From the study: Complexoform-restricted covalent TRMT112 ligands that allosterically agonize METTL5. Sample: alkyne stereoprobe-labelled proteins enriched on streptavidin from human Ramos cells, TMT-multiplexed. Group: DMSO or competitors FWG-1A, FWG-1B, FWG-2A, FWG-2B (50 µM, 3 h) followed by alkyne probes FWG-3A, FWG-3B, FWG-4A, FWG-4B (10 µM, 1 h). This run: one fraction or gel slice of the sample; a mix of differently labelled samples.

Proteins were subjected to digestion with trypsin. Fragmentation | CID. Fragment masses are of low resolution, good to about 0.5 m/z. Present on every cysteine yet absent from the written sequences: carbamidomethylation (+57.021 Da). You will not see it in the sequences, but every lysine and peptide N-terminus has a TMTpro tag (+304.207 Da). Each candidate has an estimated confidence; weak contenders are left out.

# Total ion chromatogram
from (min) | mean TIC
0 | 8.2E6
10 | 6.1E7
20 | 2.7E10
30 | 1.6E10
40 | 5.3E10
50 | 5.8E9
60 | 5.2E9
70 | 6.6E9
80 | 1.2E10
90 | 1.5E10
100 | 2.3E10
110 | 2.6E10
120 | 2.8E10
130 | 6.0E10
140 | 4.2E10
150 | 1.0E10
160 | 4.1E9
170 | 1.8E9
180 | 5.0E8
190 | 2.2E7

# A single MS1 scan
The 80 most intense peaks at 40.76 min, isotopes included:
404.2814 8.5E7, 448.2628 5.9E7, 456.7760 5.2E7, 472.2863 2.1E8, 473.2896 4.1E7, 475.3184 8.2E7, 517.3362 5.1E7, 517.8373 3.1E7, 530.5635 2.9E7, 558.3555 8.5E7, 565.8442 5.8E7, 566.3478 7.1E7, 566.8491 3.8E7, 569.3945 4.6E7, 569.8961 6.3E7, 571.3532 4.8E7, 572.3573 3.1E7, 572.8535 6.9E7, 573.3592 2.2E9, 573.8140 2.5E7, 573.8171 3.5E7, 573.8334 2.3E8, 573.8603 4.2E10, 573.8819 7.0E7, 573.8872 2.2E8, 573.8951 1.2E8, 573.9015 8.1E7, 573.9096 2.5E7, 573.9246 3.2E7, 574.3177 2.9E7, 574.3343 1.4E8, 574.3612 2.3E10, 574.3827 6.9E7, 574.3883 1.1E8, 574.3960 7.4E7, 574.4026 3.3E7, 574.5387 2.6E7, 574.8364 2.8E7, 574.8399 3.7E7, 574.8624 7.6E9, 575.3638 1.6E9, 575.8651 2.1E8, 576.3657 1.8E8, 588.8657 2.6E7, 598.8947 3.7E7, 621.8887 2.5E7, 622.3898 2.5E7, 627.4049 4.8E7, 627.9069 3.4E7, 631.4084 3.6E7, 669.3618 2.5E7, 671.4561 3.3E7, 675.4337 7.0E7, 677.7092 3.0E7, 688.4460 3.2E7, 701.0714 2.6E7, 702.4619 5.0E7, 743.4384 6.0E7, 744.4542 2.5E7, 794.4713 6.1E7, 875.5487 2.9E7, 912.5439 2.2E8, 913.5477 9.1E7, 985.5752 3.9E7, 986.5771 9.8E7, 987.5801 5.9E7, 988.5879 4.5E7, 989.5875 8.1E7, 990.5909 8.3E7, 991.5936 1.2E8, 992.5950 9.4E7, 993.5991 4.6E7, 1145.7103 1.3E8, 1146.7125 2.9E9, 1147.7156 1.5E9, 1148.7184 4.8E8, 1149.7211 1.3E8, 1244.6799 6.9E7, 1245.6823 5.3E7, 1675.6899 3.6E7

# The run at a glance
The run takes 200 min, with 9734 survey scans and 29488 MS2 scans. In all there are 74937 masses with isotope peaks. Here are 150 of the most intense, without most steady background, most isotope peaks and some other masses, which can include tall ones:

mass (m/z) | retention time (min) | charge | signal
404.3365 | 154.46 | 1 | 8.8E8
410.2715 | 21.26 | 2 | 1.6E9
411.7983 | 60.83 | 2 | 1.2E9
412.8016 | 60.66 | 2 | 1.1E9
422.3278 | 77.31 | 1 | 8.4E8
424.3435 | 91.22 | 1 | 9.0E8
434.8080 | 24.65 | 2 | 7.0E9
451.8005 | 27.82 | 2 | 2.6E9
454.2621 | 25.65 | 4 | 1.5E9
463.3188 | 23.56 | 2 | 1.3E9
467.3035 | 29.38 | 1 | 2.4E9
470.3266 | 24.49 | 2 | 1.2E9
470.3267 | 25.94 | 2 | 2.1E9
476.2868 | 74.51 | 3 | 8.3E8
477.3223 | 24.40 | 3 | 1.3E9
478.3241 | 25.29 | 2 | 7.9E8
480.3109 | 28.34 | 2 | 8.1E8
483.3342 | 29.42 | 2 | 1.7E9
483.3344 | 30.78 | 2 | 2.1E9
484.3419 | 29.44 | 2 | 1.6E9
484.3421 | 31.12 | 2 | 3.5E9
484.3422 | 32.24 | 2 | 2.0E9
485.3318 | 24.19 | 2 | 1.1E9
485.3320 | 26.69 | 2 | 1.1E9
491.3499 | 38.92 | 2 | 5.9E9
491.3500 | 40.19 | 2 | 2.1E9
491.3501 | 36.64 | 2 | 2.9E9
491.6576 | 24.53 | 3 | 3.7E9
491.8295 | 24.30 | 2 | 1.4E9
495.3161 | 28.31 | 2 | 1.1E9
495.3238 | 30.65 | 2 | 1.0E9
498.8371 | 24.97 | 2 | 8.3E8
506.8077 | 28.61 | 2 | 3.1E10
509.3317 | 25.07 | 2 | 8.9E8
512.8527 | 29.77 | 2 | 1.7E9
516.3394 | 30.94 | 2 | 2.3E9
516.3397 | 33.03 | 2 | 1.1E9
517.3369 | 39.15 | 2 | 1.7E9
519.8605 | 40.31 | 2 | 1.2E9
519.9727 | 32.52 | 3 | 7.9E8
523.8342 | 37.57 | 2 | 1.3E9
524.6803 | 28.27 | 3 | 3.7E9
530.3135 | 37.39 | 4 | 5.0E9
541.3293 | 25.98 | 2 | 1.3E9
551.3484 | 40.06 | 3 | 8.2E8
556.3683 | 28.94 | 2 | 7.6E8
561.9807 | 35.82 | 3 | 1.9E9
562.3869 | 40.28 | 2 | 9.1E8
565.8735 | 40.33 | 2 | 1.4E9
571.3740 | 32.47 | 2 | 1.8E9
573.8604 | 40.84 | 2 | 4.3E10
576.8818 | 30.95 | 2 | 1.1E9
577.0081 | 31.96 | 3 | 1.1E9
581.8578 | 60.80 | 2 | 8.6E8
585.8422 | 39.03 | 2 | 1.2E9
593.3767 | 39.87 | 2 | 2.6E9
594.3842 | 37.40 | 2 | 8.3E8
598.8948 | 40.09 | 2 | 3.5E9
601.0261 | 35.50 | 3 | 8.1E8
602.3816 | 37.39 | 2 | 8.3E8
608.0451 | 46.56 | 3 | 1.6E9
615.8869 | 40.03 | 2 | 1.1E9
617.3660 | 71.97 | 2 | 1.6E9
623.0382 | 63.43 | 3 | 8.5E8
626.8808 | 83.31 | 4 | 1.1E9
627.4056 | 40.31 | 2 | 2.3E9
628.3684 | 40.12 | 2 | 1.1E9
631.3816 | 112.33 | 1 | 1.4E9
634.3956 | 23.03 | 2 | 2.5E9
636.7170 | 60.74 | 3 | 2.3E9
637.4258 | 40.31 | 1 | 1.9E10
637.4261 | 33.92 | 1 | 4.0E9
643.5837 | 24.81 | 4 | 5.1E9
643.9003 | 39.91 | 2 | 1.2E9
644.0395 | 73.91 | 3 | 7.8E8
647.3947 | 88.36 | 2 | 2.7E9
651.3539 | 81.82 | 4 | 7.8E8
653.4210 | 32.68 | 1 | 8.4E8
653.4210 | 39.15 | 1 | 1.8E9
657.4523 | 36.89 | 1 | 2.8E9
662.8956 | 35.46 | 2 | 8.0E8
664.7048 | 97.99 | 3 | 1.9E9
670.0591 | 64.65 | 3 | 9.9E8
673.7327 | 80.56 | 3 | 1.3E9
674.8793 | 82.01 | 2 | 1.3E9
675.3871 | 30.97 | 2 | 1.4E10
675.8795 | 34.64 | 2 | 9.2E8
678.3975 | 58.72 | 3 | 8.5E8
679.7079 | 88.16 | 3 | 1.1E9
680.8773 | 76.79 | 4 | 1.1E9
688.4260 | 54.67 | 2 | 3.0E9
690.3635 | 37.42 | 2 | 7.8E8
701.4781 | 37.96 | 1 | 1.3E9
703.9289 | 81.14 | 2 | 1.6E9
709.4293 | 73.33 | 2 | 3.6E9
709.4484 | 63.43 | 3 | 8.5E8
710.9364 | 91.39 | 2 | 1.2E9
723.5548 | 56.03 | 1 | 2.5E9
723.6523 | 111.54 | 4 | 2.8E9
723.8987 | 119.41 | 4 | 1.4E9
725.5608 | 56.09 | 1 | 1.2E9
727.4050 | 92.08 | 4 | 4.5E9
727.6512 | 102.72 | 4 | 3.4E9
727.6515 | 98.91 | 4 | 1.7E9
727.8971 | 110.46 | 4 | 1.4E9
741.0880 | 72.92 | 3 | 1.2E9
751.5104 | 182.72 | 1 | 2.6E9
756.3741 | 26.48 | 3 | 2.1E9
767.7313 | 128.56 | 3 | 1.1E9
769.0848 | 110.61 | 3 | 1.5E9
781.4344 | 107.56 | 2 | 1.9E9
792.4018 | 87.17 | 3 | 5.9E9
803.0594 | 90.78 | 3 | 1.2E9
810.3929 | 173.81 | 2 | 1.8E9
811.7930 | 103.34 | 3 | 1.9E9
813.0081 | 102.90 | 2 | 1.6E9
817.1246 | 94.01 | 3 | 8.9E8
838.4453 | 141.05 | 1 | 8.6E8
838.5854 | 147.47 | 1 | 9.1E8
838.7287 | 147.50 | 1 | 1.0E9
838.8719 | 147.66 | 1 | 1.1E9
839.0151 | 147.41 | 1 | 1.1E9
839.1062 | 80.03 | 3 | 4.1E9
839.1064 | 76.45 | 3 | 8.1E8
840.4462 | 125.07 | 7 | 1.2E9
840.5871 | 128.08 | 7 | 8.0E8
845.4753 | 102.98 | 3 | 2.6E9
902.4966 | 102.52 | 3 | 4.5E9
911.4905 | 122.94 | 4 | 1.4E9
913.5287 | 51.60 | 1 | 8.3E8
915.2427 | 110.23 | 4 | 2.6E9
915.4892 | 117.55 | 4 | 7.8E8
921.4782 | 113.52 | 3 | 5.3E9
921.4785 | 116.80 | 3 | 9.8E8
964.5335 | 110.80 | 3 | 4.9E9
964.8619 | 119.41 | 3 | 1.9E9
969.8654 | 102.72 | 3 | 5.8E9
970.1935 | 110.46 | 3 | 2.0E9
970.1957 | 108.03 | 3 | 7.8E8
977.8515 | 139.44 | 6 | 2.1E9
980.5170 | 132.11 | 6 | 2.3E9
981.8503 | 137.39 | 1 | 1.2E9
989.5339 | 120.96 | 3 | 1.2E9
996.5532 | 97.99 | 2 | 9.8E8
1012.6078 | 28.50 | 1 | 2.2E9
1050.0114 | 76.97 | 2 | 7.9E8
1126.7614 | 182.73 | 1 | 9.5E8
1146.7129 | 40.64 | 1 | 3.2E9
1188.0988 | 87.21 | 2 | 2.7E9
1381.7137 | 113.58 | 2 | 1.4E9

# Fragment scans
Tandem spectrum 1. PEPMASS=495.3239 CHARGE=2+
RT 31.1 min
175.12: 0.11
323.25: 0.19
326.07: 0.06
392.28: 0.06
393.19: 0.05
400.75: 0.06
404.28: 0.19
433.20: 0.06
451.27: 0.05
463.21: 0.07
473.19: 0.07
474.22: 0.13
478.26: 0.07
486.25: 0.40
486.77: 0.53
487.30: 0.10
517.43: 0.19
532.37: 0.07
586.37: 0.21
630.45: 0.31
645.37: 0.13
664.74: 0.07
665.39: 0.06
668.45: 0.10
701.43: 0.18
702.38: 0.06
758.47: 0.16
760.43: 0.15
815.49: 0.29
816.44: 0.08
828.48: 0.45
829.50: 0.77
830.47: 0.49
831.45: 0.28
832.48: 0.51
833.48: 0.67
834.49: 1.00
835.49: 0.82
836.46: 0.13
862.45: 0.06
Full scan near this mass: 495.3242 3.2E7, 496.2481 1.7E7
Fragment assignments: 175.12 (y(1)), 473.19 (y(5)), 586.37 (y(6)), 404.28 (b(1)), 517.43 (b(2)), 701.43 (b(4)), 758.47 (b(5)), 815.49 (b(6)), 486.77 (precursor-H2O++), 702.38 (b(4) 13C), 816.44 (b(6) 13C)
Likeliest peptide: VLALGGR
Estimated confidence: 0.98
Other possibilities: n/a
Source protein: Protein kinase C gamma type (PRKCG, P05129)

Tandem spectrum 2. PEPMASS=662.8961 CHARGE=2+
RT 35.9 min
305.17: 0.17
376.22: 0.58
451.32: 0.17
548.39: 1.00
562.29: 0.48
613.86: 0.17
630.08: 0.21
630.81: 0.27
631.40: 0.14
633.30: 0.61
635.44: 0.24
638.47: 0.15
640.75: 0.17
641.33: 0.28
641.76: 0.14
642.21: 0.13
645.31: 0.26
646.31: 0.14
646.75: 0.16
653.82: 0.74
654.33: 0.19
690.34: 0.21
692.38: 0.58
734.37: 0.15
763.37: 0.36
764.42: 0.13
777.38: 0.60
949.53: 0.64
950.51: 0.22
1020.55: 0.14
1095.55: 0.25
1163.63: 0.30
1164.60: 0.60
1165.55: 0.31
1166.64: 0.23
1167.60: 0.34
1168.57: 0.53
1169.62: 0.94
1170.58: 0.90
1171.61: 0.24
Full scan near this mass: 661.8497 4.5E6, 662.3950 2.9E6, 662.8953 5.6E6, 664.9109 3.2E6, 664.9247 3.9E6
Fragment assignments: 451.32 (y(1)), 548.39 (y(2)), 635.44 (y(3)), 692.38 (y(4)), 763.37 (y(5)), 949.53 (y(6)), 376.22 (b(1)), 562.29 (b(2)), 633.30 (b(3)), 690.34 (b(4)), 777.38 (b(5)), 653.82 (precursor-H2O++), 764.42 (y(5) 13C), 950.51 (y(6) 13C)
Likeliest peptide: AWAGSPK
Estimated confidence: 0.99
Other possibilities: n/a
Source protein: D-3-phosphoglycerate dehydrogenase (PHGDH, O43175)

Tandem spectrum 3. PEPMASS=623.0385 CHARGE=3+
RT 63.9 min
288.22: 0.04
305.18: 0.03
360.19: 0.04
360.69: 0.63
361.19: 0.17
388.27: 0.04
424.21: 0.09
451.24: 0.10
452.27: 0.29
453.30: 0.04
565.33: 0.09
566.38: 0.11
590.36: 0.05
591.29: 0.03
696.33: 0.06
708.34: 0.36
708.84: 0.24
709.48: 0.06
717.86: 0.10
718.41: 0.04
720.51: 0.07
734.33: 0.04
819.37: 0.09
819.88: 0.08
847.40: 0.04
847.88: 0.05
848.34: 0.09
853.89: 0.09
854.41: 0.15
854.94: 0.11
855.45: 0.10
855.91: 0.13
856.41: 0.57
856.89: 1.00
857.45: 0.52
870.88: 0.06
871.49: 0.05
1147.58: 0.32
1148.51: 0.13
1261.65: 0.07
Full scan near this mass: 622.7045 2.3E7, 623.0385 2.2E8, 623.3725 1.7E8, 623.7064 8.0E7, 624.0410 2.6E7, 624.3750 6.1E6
Fragment assignments: 451.24 (y(1)), 720.51 (y(3)), 360.69 (y(3)++), 1261.65 (y(8)), 708.34 (y(10)++), 452.27 (b(1)), 734.33 (b(4)), 847.40 (b(5)), 1147.58 (b(8)), 590.36 (y(2)-NH3), 565.33 (b(8)-H2O++), 424.21 (a(1) or b(5)++), 453.30 (b(1) 13C), 1148.51 (b(8) 13C)
Likeliest peptide: FPGQLNADLRK
Estimated confidence: 0.99
Other possibilities: n/a
Source protein: Tubulin beta chain (TUBB, P07437) (or a close relative)

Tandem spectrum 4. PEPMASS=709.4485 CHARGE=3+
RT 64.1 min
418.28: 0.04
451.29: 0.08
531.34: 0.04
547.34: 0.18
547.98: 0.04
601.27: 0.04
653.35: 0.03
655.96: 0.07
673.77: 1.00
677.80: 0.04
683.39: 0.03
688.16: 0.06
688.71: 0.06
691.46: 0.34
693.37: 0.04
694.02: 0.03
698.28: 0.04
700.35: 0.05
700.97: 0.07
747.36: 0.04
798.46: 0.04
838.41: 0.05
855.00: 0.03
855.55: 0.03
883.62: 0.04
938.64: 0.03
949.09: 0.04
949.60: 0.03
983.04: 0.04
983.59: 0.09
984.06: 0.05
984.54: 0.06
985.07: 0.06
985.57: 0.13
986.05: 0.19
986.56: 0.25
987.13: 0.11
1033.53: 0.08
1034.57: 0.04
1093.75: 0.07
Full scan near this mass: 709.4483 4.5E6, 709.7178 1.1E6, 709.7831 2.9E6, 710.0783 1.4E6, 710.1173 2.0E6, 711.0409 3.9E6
Fragment assignments: 451.29 (y(1)), 883.62 (y(2)), 1093.75 (y(4)), 547.34 (y(4)++), 798.46 (y(9)++), 855.00 (y(10)++), 418.28 (b(1)), 531.34 (b(2)), 747.36 (b(4)), 1033.53 (b(7)), 1034.57 (b(7) 13C)
Likeliest peptide: LLSESAQPLKK
Estimated confidence: 0.90
Other possibilities: n/a
Source protein: Thioredoxin-related transmembrane protein 1 (TMX1, Q9H3N1)

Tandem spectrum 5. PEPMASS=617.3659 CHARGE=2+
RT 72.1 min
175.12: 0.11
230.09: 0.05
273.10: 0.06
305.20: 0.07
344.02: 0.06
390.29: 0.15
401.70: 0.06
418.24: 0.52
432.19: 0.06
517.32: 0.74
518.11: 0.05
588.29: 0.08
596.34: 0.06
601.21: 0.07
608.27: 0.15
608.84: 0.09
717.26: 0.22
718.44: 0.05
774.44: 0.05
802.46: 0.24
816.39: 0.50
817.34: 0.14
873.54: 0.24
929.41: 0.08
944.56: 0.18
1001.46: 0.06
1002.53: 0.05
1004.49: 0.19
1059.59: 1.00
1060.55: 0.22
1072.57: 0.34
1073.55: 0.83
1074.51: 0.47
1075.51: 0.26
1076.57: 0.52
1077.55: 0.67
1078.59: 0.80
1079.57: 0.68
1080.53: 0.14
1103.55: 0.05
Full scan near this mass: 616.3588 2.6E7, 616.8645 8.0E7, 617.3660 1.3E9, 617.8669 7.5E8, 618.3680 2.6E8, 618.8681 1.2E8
Fragment assignments: 175.12 (y(1)), 432.19 (y(4)), 717.26 (y(6)), 816.39 (y(7)), 418.24 (b(1)), 517.32 (b(2)), 802.46 (b(4)), 873.54 (b(5)), 944.56 (b(6)), 1059.59 (b(7)), 273.10 (y(2)-NH3), 344.02 (y(3)-NH3), 601.21 (y(5)-NH3), 390.29 (a(1)), 588.29 (a(3)), 774.44 (a(4)), 608.27 (precursor-H2O++), 718.44 (y(6) 13C), 817.34 (y(7) 13C), 1060.55 (b(7) 13C)
Likeliest peptide: LVVWAADR
Estimated confidence: 0.99
Other possibilities: n/a
Source protein: Methylcrotonoyl-CoA carboxylase subunit alpha, mitochondrial (MCCC1, Q96RQ3)

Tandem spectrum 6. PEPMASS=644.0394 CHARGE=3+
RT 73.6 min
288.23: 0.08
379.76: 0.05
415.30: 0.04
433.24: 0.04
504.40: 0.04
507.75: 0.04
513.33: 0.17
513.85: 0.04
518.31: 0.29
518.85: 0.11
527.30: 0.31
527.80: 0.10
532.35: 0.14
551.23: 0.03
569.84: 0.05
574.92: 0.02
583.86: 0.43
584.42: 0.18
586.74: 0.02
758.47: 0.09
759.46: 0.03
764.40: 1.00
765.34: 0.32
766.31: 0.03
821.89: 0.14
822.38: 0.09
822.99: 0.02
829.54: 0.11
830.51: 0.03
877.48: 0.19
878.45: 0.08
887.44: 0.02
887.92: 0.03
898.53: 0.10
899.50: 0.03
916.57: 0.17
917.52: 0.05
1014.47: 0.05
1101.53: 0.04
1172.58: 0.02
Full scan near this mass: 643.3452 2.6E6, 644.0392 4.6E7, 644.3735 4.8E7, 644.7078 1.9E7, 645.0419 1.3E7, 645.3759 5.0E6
Fragment assignments: 288.23 (y(2)), 764.40 (y(6)), 877.48 (y(7)), 1014.47 (y(8)), 507.75 (y(8)++), 1101.53 (y(9)), 551.23 (y(9)++), 1172.58 (y(10)), 586.74 (y(10)++), 433.24 (b(1)), 532.35 (b(2)), 758.47 (b(4)), 379.76 (b(4)++), 829.54 (b(5)), 415.30 (b(5)++), 916.57 (b(6)), 527.30 (b(7)++), 583.86 (b(8)++), 821.89 (b(12)++), 898.53 (b(6)-H2O), 518.31 (b(7)-H2O++), 574.92 (b(8)-H2O++), 504.40 (a(2)), 759.46 (b(4) 13C), 765.34 (y(6) 13C), 830.51 (b(5) 13C), 917.52 (b(6) 13C)
Likeliest peptide: QVLIASHLPSYELR
Estimated confidence: 0.99
Other possibilities: n/a
Source protein: Acetyl-CoA carboxylase 1 (ACACA, Q13085)

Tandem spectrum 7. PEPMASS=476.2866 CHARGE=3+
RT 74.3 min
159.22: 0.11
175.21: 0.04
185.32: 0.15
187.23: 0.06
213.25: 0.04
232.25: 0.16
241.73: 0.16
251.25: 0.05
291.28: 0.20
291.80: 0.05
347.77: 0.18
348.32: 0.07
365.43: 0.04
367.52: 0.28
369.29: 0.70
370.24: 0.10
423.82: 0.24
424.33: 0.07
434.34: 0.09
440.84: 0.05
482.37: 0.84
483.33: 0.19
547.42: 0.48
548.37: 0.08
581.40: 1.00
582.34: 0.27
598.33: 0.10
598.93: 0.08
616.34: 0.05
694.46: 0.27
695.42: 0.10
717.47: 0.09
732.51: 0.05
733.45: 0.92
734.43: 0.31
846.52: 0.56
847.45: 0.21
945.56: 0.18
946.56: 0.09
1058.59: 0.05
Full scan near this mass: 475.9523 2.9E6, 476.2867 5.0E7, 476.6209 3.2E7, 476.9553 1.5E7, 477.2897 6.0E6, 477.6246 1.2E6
Fragment assignments: 175.21 (y(1)), 232.25 (y(2)), 369.29 (y(3)), 185.32 (y(3)++), 482.37 (y(4)), 241.73 (y(4)++), 581.40 (y(5)), 291.28 (y(5)++), 694.46 (y(6)), 347.77 (y(6)++), 440.84 (y(7)++), 434.34 (b(1)), 547.42 (b(2)), 733.45 (b(3)), 367.52 (b(3)++), 846.52 (b(4)), 423.82 (b(4)++), 945.56 (b(5)), 1058.59 (b(6)), 598.33 (b(7)++), 159.22 (Imm-W), 370.24 (y(3) 13C), 483.33 (y(4) 13C), 548.37 (b(2) 13C), 582.34 (y(5) 13C), 695.42 (y(6) 13C), 734.43 (b(3) 13C), 847.45 (b(4) 13C), 946.56 (b(5) 13C)
Likeliest peptide: ELWLVIHGR
Estimated confidence: 0.99
Other possibilities: n/a
Source protein: Cytochrome b5 type B (CYB5B, O43169)

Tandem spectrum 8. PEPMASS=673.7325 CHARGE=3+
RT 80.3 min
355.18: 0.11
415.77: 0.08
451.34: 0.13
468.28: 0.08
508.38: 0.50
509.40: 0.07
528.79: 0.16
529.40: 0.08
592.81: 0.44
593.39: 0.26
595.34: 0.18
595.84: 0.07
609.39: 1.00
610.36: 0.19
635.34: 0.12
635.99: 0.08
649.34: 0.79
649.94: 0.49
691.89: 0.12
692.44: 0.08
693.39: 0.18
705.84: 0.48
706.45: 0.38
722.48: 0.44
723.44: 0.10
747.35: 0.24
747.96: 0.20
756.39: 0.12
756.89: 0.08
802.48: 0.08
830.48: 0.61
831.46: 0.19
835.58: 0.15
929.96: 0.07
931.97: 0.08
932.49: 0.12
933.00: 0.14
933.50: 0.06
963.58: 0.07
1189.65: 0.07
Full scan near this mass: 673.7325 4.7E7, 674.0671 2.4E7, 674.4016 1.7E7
Fragment assignments: 451.34 (y(1)), 508.38 (y(2)), 609.39 (y(3)), 722.48 (y(4)), 835.58 (y(5)), 963.58 (y(6)), 1189.65 (y(8)), 595.34 (y(8)++), 693.39 (b(3)), 830.48 (b(4)), 415.77 (b(4)++), 528.79 (b(6)++), 592.81 (b(7)++), 649.34 (b(8)++), 705.84 (b(9)++), 756.39 (b(10)++), 747.35 (b(10)-H2O++), 802.48 (a(4)), 509.40 (y(2) 13C), 610.36 (y(3) 13C), 723.44 (y(4) 13C), 831.46 (b(4) 13C)
Likeliest peptide: QLFHPEQLITGK
Estimated confidence: 0.80
Other possibilities: QIFHPEQLITGK (0.20)
The I/L forms fit the peaks equally well.
Source protein: Tubulin alpha-1B chain (TUBA1B, P68363) (or a close relative)

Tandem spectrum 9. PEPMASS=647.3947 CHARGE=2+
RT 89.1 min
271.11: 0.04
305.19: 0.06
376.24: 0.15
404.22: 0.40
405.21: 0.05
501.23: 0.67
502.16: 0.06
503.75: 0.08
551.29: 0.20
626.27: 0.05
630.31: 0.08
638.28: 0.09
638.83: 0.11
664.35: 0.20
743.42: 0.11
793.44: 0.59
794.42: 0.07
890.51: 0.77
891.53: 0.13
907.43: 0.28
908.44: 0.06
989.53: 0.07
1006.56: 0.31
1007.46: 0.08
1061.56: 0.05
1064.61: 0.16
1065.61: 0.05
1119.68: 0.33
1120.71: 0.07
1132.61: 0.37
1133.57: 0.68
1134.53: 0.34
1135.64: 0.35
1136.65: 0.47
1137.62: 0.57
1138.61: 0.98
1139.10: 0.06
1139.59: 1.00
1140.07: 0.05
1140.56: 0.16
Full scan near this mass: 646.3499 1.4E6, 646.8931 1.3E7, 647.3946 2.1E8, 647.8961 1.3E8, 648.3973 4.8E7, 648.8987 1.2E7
Fragment assignments: 501.23 (y(4)), 630.31 (y(5)), 743.42 (y(6)), 890.51 (y(7)), 404.22 (b(1)), 551.29 (b(2)), 664.35 (b(3)), 793.44 (b(4)), 907.43 (b(5)), 1006.56 (b(6)), 1119.68 (b(7)), 271.11 (y(2)-NH3), 989.53 (b(6)-NH3), 376.24 (a(1)), 638.28 (precursor-H2O++), 405.21 (b(1) 13C), 502.16 (y(4) 13C), 794.42 (b(4) 13C), 891.53 (y(7) 13C), 908.44 (b(5) 13C), 1007.46 (b(6) 13C), 1120.71 (b(7) 13C)
Likeliest peptide: VFLENVIR
Estimated confidence: 0.99
Other possibilities: n/a
Source protein: Histone H4 (H4C1, P62805)

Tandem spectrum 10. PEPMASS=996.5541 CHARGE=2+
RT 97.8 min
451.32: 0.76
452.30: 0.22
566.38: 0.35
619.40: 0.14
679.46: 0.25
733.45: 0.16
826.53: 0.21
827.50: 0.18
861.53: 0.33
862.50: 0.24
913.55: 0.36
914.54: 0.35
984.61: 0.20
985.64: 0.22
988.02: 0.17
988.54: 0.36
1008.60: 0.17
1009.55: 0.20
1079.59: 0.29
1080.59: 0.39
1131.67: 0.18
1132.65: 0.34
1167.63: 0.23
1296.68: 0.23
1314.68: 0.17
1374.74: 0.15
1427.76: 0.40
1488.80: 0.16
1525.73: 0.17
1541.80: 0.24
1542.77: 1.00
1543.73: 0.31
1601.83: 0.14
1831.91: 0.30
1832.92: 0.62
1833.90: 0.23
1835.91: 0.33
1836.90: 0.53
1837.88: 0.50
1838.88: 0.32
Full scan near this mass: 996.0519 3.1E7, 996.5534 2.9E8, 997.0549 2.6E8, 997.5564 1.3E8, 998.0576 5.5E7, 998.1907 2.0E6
Fragment assignments: 451.32 (y(1)), 566.38 (y(2)), 679.46 (y(3)), 826.53 (y(4)), 913.55 (y(5)), 984.61 (y(6)), 1131.67 (y(7)), 619.40 (b(3)), 733.45 (b(4)), 861.53 (b(5)), 1008.60 (b(6)), 1079.59 (b(7)), 1541.80 (b(11)), 1296.68 (b(9)-NH3), 988.54 (precursor-NH3++), 452.30 (y(1) 13C)
Likeliest peptide: SLNNQFASFIDK
Estimated confidence: 0.99
Other possibilities: n/a
Source protein: Keratin, type II cytoskeletal 1 (KRT1, P04264) (or a close relative), a common contaminant

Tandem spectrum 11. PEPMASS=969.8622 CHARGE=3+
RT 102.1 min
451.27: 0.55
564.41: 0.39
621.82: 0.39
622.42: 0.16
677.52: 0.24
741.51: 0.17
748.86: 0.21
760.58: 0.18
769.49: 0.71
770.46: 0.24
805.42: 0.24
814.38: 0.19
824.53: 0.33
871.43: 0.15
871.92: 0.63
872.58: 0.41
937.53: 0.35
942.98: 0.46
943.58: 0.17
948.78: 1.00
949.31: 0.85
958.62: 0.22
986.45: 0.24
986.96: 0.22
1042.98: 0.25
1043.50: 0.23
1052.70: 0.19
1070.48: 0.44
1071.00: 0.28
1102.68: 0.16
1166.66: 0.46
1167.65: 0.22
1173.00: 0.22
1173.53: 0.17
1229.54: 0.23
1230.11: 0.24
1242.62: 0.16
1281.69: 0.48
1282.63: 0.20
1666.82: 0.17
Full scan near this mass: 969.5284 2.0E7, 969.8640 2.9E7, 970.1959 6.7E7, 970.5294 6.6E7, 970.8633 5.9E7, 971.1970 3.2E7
Fragment assignments: 451.27 (y(1)), 564.41 (y(2)), 677.52 (y(3)), 824.53 (y(4)), 937.53 (y(5)), 1052.70 (y(6)), 1166.66 (y(7)), 1281.69 (y(8)), 1666.82 (y(12)), 1070.48 (y(16)++), 769.49 (b(4)), 621.82 (b(8)++), 814.38 (b(12)++), 871.92 (b(13)++), 986.45 (b(15)++), 1042.98 (b(16)++), 1173.00 (b(18)++), 1229.54 (b(19)++), 741.51 (a(4)), 770.46 (b(4) 13C), 1167.65 (y(7) 13C), 1282.63 (y(8) 13C)
Likeliest peptide: IITHPNFNGNTLDNDIM(ox)LIK
Estimated confidence: 0.99
Other possibilities: n/a
Source protein: Trypsin (P00761, Sus scrofa), a common contaminant

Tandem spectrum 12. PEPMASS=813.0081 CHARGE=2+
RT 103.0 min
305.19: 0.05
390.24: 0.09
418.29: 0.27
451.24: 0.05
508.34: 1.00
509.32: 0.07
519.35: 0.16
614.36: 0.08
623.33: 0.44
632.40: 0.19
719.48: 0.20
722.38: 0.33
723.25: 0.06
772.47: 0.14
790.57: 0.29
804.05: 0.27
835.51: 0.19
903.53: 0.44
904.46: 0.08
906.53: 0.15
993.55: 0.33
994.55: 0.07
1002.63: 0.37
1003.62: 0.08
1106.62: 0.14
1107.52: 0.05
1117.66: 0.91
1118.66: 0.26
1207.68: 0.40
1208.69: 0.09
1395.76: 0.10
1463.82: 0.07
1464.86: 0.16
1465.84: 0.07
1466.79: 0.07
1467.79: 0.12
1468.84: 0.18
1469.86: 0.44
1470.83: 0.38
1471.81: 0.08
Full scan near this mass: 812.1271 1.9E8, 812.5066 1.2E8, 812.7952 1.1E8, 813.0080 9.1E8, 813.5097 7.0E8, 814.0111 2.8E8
Fragment assignments: 451.24 (y(1)), 508.34 (y(2)), 623.33 (y(3)), 722.38 (y(4)), 835.51 (y(5)), 906.53 (y(6)), 993.55 (y(7)), 1106.62 (y(8)), 1207.68 (y(9)), 418.29 (b(1)), 519.35 (b(2)), 632.40 (b(3)), 719.48 (b(4)), 790.57 (b(5)), 903.53 (b(6)), 1002.63 (b(7)), 1117.66 (b(8)), 614.36 (b(3)-H2O), 772.47 (b(5)-H2O), 390.24 (a(1)), 804.05 (precursor-H2O++), 509.32 (y(2) 13C), 723.25 (y(4) 13C), 904.46 (b(6) 13C), 994.55 (y(7) 13C), 1003.62 (b(7) 13C), 1107.52 (y(8) 13C), 1118.66 (b(8) 13C), 1208.69 (y(9) 13C)
Likeliest peptide: LTLSALVDGK
Estimated confidence: 0.99
Other possibilities: n/a
Source protein: Non-selective voltage-gated ion channel VDAC2 (VDAC2, P45880)

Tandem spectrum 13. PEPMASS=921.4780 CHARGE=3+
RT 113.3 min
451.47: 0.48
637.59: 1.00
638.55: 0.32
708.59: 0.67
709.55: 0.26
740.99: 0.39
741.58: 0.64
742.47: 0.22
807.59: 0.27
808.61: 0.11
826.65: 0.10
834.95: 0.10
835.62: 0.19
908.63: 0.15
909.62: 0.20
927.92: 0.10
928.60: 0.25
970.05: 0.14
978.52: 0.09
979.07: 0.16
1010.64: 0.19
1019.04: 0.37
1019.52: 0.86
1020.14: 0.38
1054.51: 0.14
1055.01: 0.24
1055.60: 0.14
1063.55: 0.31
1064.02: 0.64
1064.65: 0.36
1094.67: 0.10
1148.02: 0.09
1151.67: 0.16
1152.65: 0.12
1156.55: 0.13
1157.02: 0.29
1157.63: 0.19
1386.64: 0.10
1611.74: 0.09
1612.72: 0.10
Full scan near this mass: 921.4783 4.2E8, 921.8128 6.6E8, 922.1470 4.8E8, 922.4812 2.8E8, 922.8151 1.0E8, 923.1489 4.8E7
Fragment assignments: 451.47 (y(1)), 637.59 (y(2)), 708.59 (y(3)), 807.59 (y(4)), 908.63 (y(5)), 1094.67 (y(6)), 1151.67 (y(7)), 741.58 (b(4)), 909.62 (b(6)), 1010.64 (b(7)), 834.95 (b(15)++), 978.52 (b(17)++), 1064.02 (b(19)++), 1157.02 (b(20)++), 740.99 (b(13)-H2O++), 1019.04 (b(18)-H2O++), 927.92 (y(15)++ or b(16)++), 1148.02 (y(20)++ or b(20)-H2O++), 638.55 (y(2) 13C), 709.55 (y(3) 13C), 742.47 (b(4) 13C), 808.61 (y(4) 13C), 1152.65 (y(7) 13C)
Likeliest peptide: YDSAPATDGSGTALGWTVAWK
Estimated confidence: 0.99
Other possibilities: n/a
Source protein: Streptavidin (P22629, Streptomyces avidinii), a common contaminant

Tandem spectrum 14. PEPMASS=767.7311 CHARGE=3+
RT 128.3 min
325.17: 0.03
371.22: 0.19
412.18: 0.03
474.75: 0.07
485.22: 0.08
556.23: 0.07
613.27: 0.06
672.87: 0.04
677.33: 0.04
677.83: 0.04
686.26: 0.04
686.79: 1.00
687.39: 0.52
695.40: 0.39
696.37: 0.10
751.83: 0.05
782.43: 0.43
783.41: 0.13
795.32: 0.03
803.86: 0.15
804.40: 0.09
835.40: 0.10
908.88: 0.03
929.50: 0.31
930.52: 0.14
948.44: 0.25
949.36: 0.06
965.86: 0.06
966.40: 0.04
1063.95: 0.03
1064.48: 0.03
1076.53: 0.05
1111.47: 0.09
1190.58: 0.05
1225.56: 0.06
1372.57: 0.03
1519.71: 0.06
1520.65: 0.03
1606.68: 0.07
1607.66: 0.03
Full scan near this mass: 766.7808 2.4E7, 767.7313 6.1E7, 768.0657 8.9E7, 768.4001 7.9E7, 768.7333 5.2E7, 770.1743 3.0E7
Fragment assignments: 371.22 (y(3)), 485.22 (y(4)), 695.40 (y(6)), 782.43 (y(7)), 929.50 (y(8)), 1076.53 (y(9)), 1190.58 (y(10)), 835.40 (b(5)), 948.44 (b(6)), 474.75 (b(6)++), 1111.47 (b(7)), 556.23 (b(7)++), 1225.56 (b(8)), 613.27 (b(8)++), 1372.57 (b(9)), 686.79 (b(9)++), 1519.71 (b(10)), 1606.68 (b(11)), 803.86 (b(11)++), 908.88 (b(13)++), 965.86 (b(14)++), 1063.95 (b(16)++), 696.37 (y(6) 13C), 783.41 (y(7) 13C), 930.52 (y(8) 13C), 949.36 (b(6) 13C), 1520.65 (b(10) 13C), 1607.66 (b(11) 13C)
Likeliest peptide: ATENDIYNFFSPLNPVR
Estimated confidence: 0.99
Other possibilities: n/a
Source protein: Heterogeneous nuclear ribonucleoprotein F (HNRNPF, P52597) (or a close relative)

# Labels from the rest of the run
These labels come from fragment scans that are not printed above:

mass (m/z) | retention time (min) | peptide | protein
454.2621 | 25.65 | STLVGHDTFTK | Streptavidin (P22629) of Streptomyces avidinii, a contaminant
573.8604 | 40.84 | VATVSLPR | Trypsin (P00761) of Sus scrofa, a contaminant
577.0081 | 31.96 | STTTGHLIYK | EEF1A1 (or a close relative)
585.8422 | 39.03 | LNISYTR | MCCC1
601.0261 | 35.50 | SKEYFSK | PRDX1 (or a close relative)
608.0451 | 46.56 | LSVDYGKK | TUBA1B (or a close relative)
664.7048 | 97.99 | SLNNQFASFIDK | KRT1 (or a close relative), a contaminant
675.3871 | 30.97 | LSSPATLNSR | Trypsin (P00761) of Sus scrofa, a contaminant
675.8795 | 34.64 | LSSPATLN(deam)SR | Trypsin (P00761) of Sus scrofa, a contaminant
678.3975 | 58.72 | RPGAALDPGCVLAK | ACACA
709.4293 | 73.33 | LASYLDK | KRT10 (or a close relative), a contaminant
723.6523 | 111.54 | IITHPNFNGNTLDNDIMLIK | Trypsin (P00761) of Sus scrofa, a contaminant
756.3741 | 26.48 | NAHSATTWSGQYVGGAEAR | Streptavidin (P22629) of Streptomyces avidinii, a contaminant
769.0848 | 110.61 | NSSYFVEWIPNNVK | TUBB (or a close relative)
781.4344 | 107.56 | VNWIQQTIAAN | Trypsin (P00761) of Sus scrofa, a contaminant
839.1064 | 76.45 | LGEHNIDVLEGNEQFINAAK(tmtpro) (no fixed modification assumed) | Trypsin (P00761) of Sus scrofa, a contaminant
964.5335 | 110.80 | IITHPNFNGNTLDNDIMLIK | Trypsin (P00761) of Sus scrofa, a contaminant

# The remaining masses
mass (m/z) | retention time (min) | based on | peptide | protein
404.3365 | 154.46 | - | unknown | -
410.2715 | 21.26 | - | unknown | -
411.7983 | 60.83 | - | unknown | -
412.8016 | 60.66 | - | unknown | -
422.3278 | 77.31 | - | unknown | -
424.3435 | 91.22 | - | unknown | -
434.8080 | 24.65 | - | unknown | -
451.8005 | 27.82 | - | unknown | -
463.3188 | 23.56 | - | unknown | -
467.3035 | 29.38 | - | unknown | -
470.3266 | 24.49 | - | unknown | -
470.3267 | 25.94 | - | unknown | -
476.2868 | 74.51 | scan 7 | ELWLVIHGR | CYB5B
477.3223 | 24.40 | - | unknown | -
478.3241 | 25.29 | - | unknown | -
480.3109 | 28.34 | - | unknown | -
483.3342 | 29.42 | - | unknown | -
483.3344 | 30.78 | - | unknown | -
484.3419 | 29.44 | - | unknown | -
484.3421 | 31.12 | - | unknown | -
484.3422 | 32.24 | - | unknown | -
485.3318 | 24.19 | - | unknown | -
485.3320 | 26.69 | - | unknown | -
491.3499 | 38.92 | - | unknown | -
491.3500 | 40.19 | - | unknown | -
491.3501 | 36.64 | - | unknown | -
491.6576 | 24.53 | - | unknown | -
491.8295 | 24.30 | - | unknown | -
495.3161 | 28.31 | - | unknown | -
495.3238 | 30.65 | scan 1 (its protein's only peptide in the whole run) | VLALGGR | PRKCG (rests on one peptide)
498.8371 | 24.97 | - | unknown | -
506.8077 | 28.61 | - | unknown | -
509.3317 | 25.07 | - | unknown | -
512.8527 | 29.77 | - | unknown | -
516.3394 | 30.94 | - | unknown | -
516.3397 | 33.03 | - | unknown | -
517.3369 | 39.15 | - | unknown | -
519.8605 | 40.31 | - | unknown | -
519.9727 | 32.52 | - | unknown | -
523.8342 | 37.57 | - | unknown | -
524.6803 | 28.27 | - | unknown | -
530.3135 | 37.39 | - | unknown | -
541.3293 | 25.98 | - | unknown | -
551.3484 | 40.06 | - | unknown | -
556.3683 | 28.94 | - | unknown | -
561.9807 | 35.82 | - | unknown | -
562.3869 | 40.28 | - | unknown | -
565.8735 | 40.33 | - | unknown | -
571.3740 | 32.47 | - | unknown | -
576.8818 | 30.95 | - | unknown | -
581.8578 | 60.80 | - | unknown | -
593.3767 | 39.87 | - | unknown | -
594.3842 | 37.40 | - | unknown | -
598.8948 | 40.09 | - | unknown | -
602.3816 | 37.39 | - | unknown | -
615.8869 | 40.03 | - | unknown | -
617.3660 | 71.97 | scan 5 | LVVWAADR | MCCC1
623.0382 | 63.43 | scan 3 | FPGQLNADLRK | TUBB (or a close relative)
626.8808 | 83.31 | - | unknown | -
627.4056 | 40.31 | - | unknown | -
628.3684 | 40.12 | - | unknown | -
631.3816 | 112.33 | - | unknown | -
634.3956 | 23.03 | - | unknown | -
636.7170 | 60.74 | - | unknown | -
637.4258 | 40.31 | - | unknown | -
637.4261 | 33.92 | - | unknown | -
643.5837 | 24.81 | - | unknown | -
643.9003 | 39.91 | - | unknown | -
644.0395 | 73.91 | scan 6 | QVLIASHLPSYELR | ACACA
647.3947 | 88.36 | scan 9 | VFLENVIR | H4C1
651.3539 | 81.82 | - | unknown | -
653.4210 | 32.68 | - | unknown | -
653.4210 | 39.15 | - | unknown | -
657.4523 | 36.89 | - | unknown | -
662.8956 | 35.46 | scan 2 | AWAGSPK | PHGDH
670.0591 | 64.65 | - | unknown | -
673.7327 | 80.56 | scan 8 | QLFHPEQLITGK (I or L uncertain) | TUBA1B (or a close relative)
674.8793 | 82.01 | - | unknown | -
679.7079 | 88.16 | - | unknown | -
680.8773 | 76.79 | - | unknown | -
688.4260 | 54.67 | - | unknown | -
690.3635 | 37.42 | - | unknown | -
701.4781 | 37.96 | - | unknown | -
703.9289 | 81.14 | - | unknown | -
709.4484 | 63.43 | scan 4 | LLSESAQPLKK | TMX1
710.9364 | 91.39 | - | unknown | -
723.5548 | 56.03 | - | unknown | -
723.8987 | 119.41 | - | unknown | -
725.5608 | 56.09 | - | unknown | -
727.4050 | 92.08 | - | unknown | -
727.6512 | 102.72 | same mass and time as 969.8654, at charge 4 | IITHPNFNGNTLDNDIM(ox)LIK | Trypsin (P00761) of Sus scrofa, a contaminant
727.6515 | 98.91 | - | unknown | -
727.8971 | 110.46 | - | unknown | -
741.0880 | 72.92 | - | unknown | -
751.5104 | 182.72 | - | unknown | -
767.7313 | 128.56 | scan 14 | ATENDIYNFFSPLNPVR | HNRNPF (or a close relative)
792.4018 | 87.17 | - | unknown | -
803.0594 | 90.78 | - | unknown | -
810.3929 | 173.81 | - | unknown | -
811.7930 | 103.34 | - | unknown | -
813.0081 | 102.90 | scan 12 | LTLSALVDGK | VDAC2
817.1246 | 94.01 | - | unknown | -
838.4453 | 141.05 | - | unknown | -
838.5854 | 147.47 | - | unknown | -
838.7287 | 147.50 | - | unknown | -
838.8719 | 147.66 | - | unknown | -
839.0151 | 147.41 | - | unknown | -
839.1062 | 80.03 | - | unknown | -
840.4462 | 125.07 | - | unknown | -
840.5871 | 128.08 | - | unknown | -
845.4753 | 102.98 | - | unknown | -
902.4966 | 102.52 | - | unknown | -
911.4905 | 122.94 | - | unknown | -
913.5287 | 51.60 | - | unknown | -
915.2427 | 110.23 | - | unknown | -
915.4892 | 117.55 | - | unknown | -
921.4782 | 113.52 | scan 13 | YDSAPATDGSGTALGWTVAWK | Streptavidin (P22629) of Streptomyces avidinii, a contaminant
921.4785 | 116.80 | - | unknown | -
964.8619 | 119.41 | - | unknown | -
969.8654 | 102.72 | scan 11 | IITHPNFNGNTLDNDIM(ox)LIK | Trypsin (P00761) of Sus scrofa, a contaminant
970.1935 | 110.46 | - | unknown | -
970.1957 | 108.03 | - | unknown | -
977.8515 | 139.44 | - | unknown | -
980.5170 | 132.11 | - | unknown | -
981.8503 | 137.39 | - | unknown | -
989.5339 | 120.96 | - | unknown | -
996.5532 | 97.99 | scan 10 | SLNNQFASFIDK | KRT1 (or a close relative), a contaminant
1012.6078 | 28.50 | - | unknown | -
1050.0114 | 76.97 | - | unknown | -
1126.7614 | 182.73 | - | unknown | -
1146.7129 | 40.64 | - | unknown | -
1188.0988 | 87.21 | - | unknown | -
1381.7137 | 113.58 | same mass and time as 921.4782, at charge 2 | YDSAPATDGSGTALGWTVAWK | Streptavidin (P22629) of Streptomyces avidinii, a contaminant

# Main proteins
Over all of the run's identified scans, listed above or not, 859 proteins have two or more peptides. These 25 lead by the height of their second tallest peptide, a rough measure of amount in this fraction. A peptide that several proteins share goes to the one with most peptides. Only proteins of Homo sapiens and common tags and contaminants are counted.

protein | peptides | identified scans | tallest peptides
Trypsin (P00761, Sus scrofa), a common contaminant | 15 | 229 | 4.3E10 1.4E10 5.8E9
Streptavidin (P22629, Streptomyces avidinii), a common contaminant | 16 | 111 | 5.3E9 2.1E9 1.5E9
Keratin, type II cytoskeletal 1 (KRT1, P04264), a common contaminant | 23 | 44 | 1.9E9 1.3E9 1.1E9
Tubulin alpha-1B chain (TUBA1B, P68363) (or a close relative) | 18 | 41 | 1.6E9 1.3E9 4.2E8
Methylcrotonoyl-CoA carboxylase subunit alpha, mitochondrial (MCCC1, Q96RQ3) | 16 | 33 | 1.6E9 1.2E9 4.7E8
Elongation factor 1-alpha 1 (EEF1A1, P68104) (or a close relative) | 12 | 27 | 1.2E9 1.1E9 5.7E8
Tubulin beta chain (TUBB, P07437) | 27 | 81 | 1.5E9 8.5E8 7.5E8
Acetyl-CoA carboxylase 1 (ACACA, Q13085) | 57 | 112 | 8.5E8 7.8E8 6.1E8
D-3-phosphoglycerate dehydrogenase (PHGDH, O43175) | 14 | 32 | 8.0E8 6.9E8 2.2E8
Peroxiredoxin-1 (PRDX1, Q06830) | 10 | 16 | 8.1E8 6.4E8 1.2E8
Tubulin beta-4B chain (TUBB4B, P68371) | 4 | 14 | 6.7E8 5.0E8 8.7E7
Proteasome subunit beta type-8 (PSMB8, P28062) | 6 | 14 | 7.1E8 4.3E8 1.5E7
Histone H4 (H4C1, P62805) | 6 | 20 | 2.7E9 3.8E8 1.7E8
Deoxycytidine kinase (DCK, P27707) | 7 | 19 | 6.8E8 3.8E8 3.7E8
Importin-5 (IPO5, O00410) | 26 | 56 | 6.5E8 3.7E8 2.1E8
Keratin, type I cytoskeletal 10 (KRT10, P13645), a common contaminant | 19 | 32 | 3.6E9 3.5E8 8.3E7
Protein disulfide-isomerase (P4HB, P07237) | 12 | 18 | 7.5E8 3.5E8 3.2E8
Non-selective voltage-gated ion channel VDAC2 (VDAC2, P45880) | 12 | 33 | 1.6E9 3.3E8 3.1E8
Keratin, type I cytoskeletal 9 (KRT9, P35527), a common contaminant | 10 | 16 | 3.5E8 3.0E8 3.9E7
Actin, cytoplasmic 2 (ACTG1, P63261) (or a close relative) | 13 | 41 | 5.1E8 2.9E8 9.1E7
Far upstream element-binding protein 2 (KHSRP, Q92945) | 11 | 20 | 3.0E8 2.9E8 1.6E8
Heat shock protein HSP 90-beta (HSP90AB1, P08238) | 9 | 21 | 4.5E8 2.6E8 2.1E8
Glyceraldehyde-3-phosphate dehydrogenase (GAPDH, P04406) | 9 | 18 | 3.0E8 2.4E8 1.7E8
GMP synthase [glutamine-hydrolyzing] (GMPS, P49915) | 13 | 21 | 2.7E8 1.9E8 1.0E8
Thioredoxin-related transmembrane protein 1 (TMX1, Q9H3N1) | 6 | 12 | 8.5E8 1.9E8 5.7E7